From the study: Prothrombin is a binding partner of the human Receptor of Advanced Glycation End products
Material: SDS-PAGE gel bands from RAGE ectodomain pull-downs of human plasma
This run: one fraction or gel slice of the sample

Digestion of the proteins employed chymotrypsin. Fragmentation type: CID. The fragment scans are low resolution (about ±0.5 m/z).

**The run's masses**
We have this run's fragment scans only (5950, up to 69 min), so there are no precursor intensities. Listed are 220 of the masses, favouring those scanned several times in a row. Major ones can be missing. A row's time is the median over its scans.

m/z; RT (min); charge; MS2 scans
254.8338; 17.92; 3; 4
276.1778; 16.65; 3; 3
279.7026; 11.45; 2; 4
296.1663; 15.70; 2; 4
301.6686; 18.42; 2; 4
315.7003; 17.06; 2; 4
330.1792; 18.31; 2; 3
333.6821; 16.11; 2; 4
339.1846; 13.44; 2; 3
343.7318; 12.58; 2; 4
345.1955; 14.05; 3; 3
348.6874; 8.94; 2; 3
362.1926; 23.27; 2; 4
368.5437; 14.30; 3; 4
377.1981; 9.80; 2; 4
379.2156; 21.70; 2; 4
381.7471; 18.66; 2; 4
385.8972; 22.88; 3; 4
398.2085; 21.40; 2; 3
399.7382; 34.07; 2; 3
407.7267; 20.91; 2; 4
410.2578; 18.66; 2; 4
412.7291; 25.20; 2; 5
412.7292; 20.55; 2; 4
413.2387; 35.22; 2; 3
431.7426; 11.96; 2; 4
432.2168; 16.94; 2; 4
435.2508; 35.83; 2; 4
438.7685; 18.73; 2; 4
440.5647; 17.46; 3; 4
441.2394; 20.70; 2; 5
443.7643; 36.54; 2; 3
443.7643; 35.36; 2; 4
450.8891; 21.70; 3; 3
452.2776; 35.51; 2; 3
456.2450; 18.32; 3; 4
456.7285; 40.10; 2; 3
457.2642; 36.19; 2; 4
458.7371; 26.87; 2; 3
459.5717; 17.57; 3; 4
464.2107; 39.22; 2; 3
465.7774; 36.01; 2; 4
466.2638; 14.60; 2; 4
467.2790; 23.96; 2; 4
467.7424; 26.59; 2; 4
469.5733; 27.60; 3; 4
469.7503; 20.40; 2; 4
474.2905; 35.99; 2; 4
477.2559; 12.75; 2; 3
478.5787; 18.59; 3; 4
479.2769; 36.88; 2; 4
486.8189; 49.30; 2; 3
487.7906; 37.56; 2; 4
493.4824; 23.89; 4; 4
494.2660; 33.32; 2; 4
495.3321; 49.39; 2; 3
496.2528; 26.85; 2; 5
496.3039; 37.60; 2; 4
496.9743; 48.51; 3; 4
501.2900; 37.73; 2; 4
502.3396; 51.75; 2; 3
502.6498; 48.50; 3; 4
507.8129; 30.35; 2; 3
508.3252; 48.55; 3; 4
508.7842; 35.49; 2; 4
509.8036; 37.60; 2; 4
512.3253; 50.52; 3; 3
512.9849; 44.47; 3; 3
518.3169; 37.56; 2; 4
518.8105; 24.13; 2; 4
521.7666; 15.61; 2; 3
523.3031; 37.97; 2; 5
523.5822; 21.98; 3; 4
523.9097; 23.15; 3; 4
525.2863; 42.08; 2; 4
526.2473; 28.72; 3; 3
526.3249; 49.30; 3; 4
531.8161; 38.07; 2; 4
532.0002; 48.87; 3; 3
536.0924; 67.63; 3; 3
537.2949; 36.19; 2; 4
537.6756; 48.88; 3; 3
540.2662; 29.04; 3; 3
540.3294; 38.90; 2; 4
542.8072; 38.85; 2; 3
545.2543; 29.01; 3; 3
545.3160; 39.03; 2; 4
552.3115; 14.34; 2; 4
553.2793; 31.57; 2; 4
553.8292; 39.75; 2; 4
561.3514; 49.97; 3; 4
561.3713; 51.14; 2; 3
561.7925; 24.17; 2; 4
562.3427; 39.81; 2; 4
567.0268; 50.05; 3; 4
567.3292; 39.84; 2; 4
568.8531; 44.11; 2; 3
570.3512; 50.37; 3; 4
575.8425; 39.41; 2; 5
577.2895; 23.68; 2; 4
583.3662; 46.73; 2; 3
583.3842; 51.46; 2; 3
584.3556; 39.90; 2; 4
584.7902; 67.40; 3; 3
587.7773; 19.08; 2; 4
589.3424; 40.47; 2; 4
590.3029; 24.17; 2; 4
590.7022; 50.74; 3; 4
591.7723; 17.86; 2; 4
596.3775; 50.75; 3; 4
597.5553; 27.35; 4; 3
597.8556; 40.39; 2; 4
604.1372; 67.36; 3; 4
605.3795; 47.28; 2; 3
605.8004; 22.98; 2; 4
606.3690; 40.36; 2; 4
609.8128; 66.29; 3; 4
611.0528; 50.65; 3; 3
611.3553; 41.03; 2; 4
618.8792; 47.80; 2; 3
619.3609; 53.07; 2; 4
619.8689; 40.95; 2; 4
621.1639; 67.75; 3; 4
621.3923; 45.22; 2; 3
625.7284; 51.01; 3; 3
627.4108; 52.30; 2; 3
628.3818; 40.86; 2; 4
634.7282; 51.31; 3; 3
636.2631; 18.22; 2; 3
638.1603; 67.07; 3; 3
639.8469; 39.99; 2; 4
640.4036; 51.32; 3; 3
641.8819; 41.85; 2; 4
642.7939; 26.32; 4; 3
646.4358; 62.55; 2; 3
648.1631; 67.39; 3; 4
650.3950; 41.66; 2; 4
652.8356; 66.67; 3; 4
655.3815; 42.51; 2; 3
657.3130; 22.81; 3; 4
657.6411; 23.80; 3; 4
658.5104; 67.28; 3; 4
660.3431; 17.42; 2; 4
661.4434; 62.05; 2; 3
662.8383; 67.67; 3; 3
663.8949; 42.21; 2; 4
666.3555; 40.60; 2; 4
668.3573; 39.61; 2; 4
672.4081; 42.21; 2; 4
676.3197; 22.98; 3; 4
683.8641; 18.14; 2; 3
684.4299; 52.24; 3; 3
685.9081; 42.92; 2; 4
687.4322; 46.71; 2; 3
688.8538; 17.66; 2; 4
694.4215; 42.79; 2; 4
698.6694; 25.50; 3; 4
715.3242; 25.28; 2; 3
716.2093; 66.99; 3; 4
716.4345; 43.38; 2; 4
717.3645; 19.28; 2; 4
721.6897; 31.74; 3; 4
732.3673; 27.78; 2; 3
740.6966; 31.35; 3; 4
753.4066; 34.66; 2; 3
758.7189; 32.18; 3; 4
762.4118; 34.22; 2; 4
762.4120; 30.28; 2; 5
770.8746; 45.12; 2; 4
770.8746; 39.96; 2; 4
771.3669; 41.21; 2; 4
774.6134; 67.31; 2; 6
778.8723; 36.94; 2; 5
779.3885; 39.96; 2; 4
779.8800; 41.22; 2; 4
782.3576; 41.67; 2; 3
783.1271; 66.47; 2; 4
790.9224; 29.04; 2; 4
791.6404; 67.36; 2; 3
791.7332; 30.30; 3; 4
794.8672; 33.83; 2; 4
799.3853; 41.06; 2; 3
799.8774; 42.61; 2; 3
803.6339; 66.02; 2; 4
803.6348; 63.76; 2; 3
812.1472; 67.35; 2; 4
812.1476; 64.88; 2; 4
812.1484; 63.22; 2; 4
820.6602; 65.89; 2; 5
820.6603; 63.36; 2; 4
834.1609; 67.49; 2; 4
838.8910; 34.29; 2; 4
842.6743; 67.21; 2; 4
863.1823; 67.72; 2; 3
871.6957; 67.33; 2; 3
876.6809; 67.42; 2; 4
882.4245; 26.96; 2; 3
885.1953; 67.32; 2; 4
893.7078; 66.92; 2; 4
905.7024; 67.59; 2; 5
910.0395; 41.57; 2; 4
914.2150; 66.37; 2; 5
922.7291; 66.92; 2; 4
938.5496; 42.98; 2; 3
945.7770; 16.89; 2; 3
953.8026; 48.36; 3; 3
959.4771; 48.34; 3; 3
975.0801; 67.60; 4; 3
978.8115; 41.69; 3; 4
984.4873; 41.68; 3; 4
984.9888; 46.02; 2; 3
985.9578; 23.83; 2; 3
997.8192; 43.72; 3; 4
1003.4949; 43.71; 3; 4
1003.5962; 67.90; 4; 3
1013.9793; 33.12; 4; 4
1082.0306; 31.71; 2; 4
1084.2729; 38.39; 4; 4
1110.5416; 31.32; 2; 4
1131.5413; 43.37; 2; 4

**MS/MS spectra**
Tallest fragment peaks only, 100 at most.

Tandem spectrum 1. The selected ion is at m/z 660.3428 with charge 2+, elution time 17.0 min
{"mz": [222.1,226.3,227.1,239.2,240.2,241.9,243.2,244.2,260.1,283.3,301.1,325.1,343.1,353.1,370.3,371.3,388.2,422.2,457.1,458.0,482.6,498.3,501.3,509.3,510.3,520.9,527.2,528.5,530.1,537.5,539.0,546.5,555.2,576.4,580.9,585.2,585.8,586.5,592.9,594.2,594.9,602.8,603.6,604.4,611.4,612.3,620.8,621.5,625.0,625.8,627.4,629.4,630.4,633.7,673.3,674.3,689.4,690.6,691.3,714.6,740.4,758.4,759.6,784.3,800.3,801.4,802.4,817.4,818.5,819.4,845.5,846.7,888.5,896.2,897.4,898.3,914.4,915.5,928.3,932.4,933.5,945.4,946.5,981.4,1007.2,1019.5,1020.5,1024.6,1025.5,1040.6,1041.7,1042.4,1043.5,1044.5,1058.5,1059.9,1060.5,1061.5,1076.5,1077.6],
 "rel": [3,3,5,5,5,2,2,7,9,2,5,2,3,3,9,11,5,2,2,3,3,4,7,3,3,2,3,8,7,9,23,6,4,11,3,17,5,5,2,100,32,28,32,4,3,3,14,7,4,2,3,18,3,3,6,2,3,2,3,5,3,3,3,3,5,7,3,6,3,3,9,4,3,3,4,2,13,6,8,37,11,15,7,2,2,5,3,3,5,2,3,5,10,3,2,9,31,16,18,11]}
Identified fragments:
y2 260.1
y3 388.2
y4 501.3
y5 629.4
y6 758.4
y7 845.5
y9 1019.5
y10 1076.5
y10++ 539.0
y11++ 602.8
b3 301.1
b10 1060.5
b11++ 594.9
y5-NH3 612.3
y6-H2O 740.4
y10-H2O 1058.5
b5-H2O 457.1
b8-H2O 801.4
b10-NH3 1043.5
y8-H2O or b9-H2O 914.4
y8 or b9 932.4
y5 M+1 630.4
b8-H2O M+1 802.4
y7 M+1 846.7
y9 M+1 1020.5
b10-NH3 M+1 1044.5
b10 M+1 1061.5
y10 M+1 1077.6
Candidate: DQGSSSEKIQKL
Confidence in the match: high
From: Chymotrypsinogen A (P00766, Bos taurus), a common contaminant

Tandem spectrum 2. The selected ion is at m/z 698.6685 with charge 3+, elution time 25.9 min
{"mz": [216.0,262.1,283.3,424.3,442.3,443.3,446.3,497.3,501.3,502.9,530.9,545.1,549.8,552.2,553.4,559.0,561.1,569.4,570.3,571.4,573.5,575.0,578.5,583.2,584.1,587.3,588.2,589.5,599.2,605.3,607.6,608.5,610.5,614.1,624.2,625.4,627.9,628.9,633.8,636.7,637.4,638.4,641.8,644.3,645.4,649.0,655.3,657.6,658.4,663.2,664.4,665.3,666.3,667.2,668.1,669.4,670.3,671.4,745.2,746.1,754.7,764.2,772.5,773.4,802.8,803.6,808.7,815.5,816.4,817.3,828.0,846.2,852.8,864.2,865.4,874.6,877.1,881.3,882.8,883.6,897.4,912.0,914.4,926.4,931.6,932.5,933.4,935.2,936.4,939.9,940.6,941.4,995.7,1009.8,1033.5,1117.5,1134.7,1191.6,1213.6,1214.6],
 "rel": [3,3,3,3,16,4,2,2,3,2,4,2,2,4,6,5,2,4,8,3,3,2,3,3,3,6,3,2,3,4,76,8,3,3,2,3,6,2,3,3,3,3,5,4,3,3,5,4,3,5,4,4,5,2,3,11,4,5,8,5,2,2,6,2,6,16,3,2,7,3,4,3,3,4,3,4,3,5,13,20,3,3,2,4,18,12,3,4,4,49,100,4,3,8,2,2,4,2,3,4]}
Identified fragments:
y4 442.3
y5 570.3
y6 669.4
y8 931.6
y11++ 607.6
y15++ 882.8
y16++ 939.9
b2 216.0
b5 605.3
b7 881.3
y4-H2O 424.3
y4 M+1 443.3
y5 M+1 571.4
y6 M+1 670.3
y8 M+1 932.5
Candidate: SQNC(cam)DIYPGKDFVQPPTK
Confidence in the match: high
From: Kininogen-1 (KNG1, P01042)

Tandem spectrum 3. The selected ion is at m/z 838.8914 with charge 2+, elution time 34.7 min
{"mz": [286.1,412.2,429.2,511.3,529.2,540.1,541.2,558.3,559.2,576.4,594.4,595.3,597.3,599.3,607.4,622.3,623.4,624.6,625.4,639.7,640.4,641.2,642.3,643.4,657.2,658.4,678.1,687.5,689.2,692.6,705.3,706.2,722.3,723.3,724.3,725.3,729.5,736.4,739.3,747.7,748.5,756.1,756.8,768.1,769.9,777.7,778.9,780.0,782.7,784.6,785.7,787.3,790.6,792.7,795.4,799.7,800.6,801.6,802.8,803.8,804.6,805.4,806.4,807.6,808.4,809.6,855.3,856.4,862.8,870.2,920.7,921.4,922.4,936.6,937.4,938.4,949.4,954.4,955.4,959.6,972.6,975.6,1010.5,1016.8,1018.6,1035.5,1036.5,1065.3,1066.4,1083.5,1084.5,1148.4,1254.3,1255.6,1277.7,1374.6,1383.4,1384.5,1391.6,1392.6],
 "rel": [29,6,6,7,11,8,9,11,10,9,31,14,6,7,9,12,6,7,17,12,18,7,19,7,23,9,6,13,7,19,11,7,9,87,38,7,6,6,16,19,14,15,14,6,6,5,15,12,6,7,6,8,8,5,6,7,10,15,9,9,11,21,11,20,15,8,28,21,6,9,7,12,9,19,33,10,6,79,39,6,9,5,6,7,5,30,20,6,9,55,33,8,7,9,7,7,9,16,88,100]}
Identified fragments:
y5 594.4
y6 723.3
y8 921.4
y9 1035.5
y10 1148.4
b5 529.2
b6 642.3
b8 855.3
b9 954.4
b10 1083.5
b5-H2O 511.3
b7-NH3 739.3
b9-NH3 937.4
y5 M+1 595.3
b6 M+1 643.4
y6 M+1 724.3
b9-NH3 M+1 938.4
b9 M+1 955.4
y9 M+1 1036.5
b10 M+1 1084.5
Candidate: LGEDNINVVEGNEQF
Confidence in the match: high
From: Serine protease 1 (PRSS1, P00760, Bos taurus), a common contaminant

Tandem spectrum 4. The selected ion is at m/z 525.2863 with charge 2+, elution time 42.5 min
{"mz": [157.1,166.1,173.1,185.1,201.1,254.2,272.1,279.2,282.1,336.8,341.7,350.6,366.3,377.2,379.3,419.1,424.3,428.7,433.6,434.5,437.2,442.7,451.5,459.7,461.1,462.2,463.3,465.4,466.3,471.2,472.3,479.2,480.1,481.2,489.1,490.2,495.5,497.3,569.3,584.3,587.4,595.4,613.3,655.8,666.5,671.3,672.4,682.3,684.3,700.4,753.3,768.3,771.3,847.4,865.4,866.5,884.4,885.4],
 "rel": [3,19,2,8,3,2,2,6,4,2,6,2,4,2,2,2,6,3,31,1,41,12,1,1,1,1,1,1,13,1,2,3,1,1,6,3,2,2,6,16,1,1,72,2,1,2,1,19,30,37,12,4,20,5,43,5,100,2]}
Identified fragments:
y1 166.1
y2 279.2
y3 366.3
y4 437.2
y5 584.3
y7 768.3
y8 865.4
b2 185.1
b3 282.1
b4 379.3
b5 466.3
b6 613.3
b7 684.3
b8 771.3
b9 884.4
y8-H2O 847.4
b8-H2O 753.3
a2 157.1
b9 M+1 885.4
Candidate: AIPPSFASIF
Confidence in the match: high
From: Immunoglobulin heavy constant mu (IGHM, P01871) (or a close relative)

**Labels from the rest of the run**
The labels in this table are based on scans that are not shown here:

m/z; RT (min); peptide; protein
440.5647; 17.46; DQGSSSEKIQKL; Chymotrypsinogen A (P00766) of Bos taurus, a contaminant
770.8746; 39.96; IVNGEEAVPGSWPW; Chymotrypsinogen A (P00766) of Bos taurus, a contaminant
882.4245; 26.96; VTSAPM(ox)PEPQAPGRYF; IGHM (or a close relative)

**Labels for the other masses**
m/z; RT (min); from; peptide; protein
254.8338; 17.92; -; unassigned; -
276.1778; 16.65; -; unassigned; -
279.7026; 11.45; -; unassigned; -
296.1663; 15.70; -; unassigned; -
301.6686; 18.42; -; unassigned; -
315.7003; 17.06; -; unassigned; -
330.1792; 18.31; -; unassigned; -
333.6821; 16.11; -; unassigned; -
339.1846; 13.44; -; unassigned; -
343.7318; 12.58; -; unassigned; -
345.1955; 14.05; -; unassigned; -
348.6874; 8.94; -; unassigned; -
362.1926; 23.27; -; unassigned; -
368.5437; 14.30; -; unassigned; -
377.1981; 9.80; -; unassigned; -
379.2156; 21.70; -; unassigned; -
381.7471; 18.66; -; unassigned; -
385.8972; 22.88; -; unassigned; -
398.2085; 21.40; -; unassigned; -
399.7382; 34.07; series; probably a PEG-type polymer or detergent, one of a series with steps of C2H4O; -
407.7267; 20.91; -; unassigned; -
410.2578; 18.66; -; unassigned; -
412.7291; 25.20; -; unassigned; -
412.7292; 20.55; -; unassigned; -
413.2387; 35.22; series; probably a PEG-type polymer or detergent, one of a series with steps of C2H4O; -
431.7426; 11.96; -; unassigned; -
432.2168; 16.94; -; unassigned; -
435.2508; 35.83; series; probably a PEG-type polymer or detergent, one of a series with steps of C2H4O; -
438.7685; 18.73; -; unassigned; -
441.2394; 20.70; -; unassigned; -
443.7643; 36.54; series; probably a PEG-type polymer or detergent, one of a series with steps of C2H4O; -
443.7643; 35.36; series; probably a PEG-type polymer or detergent, one of a series with steps of C2H4O; -
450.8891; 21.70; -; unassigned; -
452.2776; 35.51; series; probably a PEG-type polymer or detergent, one of a series with steps of C2H4O; -
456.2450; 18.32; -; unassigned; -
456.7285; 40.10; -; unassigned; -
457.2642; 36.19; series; probably a PEG-type polymer or detergent, one of a series with steps of C2H4O; -
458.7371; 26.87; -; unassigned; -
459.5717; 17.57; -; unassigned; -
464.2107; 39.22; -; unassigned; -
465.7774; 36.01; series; probably a PEG-type polymer or detergent, one of a series with steps of C2H4O; -
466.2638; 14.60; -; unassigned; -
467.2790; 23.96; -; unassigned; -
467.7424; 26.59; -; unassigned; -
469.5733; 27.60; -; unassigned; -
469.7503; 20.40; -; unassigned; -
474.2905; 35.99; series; probably a PEG-type polymer or detergent, one of a series with steps of C2H4O; -
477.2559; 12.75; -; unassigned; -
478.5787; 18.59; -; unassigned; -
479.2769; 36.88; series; probably a PEG-type polymer or detergent, one of a series with steps of C2H4O; -
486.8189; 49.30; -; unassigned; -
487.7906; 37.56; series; probably a PEG-type polymer or detergent, one of a series with steps of C2H4O; -
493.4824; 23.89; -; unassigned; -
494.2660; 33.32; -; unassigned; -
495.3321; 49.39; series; probably a PEG-type polymer or detergent, one of a series with steps of C2H4O; -
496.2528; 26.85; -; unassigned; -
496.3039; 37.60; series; probably a PEG-type polymer or detergent, one of a series with steps of C2H4O; -
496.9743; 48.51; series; probably a PEG-type polymer or detergent, one of a series with steps of C2H4O; -
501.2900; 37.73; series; probably a PEG-type polymer or detergent, one of a series with steps of C2H4O; -
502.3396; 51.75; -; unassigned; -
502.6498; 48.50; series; probably a PEG-type polymer or detergent, one of a series with steps of C2H4O; -
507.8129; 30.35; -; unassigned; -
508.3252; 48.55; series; probably a PEG-type polymer or detergent, one of a series with steps of C2H4O; -
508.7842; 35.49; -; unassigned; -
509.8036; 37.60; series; probably a PEG-type polymer or detergent, one of a series with steps of C2H4O; -
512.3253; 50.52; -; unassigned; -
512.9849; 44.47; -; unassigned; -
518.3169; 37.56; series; probably a PEG-type polymer or detergent, one of a series with steps of C2H4O; -
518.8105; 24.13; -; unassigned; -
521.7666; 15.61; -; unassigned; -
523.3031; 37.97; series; probably a PEG-type polymer or detergent, one of a series with steps of C2H4O; -
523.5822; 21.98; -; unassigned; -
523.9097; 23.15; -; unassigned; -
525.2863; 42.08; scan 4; AIPPSFASIF; IGHM (or a close relative)
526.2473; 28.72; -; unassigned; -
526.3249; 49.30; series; probably a PEG-type polymer or detergent, one of a series with steps of C2H4O; -
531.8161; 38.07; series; probably a PEG-type polymer or detergent, one of a series with steps of C2H4O; -
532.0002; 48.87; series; probably a PEG-type polymer or detergent, one of a series with steps of C2H4O; -
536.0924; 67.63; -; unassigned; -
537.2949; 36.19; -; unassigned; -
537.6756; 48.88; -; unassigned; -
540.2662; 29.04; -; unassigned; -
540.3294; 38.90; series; probably a PEG-type polymer or detergent, one of a series with steps of C2H4O; -
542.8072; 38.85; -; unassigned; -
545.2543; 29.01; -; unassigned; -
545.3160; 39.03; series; probably a PEG-type polymer or detergent, one of a series with steps of C2H4O; -
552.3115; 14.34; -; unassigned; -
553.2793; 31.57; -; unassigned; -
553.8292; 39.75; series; probably a PEG-type polymer or detergent, one of a series with steps of C2H4O; -
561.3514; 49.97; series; probably a PEG-type polymer or detergent, one of a series with steps of C2H4O; -
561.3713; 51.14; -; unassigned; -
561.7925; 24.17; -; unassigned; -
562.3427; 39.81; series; probably a PEG-type polymer or detergent, one of a series with steps of C2H4O; -
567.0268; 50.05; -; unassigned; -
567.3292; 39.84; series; probably a PEG-type polymer or detergent, one of a series with steps of C2H4O; -
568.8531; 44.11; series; probably a PEG-type polymer or detergent, one of a series with steps of C2H4O; -
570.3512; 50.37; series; probably a PEG-type polymer or detergent, one of a series with steps of C2H4O; -
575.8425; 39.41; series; probably a PEG-type polymer or detergent, one of a series with steps of C2H4O; -
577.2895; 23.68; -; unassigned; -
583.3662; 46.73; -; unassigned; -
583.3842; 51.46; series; probably a PEG-type polymer or detergent, one of a series with steps of C2H4O; -
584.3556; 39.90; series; probably a PEG-type polymer or detergent, one of a series with steps of C2H4O; -
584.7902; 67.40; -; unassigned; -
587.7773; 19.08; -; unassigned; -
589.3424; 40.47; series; probably a PEG-type polymer or detergent, one of a series with steps of C2H4O; -
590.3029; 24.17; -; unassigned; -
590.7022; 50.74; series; probably a PEG-type polymer or detergent, one of a series with steps of C2H4O; -
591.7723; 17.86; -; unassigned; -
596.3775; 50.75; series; probably a PEG-type polymer or detergent, one of a series with steps of C2H4O; -
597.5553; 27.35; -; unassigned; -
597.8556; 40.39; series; probably a PEG-type polymer or detergent, one of a series with steps of C2H4O; -
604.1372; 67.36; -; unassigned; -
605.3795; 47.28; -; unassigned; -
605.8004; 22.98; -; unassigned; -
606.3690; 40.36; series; probably a PEG-type polymer or detergent, one of a series with steps of C2H4O; -
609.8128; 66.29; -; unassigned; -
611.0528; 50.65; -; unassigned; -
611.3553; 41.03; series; probably a PEG-type polymer or detergent, one of a series with steps of C2H4O; -
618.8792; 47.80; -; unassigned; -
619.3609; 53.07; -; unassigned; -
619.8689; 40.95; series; probably a PEG-type polymer or detergent, one of a series with steps of C2H4O; -
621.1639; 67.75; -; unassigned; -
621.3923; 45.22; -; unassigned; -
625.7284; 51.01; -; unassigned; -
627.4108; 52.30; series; probably a PEG-type polymer or detergent, one of a series with steps of C2H4O; -
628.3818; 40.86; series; probably a PEG-type polymer or detergent, one of a series with steps of C2H4O; -
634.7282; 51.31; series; probably a PEG-type polymer or detergent, one of a series with steps of C2H4O; -
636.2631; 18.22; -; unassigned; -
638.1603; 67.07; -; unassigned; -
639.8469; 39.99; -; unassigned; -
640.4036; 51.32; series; probably a PEG-type polymer or detergent, one of a series with steps of C2H4O; -
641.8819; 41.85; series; probably a PEG-type polymer or detergent, one of a series with steps of C2H4O; -
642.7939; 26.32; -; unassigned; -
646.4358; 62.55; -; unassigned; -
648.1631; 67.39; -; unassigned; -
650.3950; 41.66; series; probably a PEG-type polymer or detergent, one of a series with steps of C2H4O; -
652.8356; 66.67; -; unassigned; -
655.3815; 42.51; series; probably a PEG-type polymer or detergent, one of a series with steps of C2H4O; -
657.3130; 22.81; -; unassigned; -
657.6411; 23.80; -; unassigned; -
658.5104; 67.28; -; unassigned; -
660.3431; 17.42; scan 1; DQGSSSEKIQKL; Chymotrypsinogen A (P00766) of Bos taurus, a contaminant
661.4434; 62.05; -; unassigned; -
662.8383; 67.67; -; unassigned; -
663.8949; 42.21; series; probably a PEG-type polymer or detergent, one of a series with steps of C2H4O; -
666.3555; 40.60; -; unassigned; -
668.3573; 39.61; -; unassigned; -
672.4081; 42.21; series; probably a PEG-type polymer or detergent, one of a series with steps of C2H4O; -
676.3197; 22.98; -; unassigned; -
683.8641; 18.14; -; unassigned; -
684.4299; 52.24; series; probably a PEG-type polymer or detergent, one of a series with steps of C2H4O; -
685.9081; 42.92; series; probably a PEG-type polymer or detergent, one of a series with steps of C2H4O; -
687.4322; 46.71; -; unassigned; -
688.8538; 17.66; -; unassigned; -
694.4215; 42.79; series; probably a PEG-type polymer or detergent, one of a series with steps of C2H4O; -
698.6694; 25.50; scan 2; SQNC(cam)DIYPGKDFVQPPTK; KNG1
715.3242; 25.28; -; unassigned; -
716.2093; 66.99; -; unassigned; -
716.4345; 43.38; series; probably a PEG-type polymer or detergent, one of a series with steps of C2H4O; -
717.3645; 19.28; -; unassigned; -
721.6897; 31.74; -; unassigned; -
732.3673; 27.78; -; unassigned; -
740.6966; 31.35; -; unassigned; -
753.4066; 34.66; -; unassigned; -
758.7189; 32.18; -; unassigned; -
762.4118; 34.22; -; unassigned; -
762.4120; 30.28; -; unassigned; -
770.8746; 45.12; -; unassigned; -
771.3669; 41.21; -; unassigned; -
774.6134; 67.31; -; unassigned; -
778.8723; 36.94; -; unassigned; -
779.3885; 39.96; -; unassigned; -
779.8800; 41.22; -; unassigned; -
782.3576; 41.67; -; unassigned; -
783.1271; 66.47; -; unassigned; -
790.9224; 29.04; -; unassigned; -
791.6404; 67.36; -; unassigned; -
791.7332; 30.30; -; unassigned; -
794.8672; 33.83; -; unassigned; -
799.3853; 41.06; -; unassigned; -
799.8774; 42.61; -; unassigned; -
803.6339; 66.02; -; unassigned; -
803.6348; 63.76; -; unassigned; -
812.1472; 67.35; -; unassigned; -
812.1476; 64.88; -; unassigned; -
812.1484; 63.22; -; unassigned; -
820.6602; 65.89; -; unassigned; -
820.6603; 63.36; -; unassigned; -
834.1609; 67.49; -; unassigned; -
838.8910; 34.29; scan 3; LGEDNINVVEGNEQF; PRSS1 of Bos taurus, a contaminant
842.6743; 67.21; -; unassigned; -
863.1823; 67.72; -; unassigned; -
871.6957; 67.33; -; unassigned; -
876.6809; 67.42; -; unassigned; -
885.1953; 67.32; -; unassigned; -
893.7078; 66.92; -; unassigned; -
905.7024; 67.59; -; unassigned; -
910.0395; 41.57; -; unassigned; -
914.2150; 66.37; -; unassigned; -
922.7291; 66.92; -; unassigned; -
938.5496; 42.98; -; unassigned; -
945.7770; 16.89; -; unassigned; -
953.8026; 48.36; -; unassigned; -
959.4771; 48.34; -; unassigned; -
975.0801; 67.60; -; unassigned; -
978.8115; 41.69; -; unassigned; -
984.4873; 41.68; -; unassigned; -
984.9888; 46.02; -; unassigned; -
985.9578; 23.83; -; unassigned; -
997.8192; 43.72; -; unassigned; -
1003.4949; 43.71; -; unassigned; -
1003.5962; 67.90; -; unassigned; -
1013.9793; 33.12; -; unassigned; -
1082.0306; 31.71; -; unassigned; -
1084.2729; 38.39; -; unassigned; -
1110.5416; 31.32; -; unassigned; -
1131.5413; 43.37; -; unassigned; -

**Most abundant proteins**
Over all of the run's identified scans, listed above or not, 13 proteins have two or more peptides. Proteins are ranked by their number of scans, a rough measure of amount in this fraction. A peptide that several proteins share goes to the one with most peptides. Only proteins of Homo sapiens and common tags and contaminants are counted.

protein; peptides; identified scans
Kininogen-1 (KNG1, P01042); 27; 55
Immunoglobulin heavy constant mu (IGHM, P01871); 23; 52
Chymotrypsinogen A (P00766, Bos taurus), a common contaminant; 20; 49
Albumin (ALB, P02769, Bos taurus), a common contaminant; 12; 24
Serine protease 1 (PRSS1, P00760, Bos taurus), a common contaminant; 11; 22
Albumin (ALB, P02768); 8; 19
Keratin, type I cytoskeletal 10 (KRT10, P13645), a common contaminant; 11; 18
Keratin, type II cytoskeletal 1 (KRT1, P04264), a common contaminant; 12; 17
Keratin, type I cytoskeletal 9 (KRT9, P35527), a common contaminant; 10; 17
Fibrinogen beta chain (FGB, P02675); 7; 12
Histidine-rich glycoprotein (HRG, P04196); 5; 10
Immunoglobulin gamma-1 heavy chain (P0DOX5) (or a close relative); 5; 8
Immunoglobulin heavy constant alpha 1 (IGHA1, P01876); 4; 5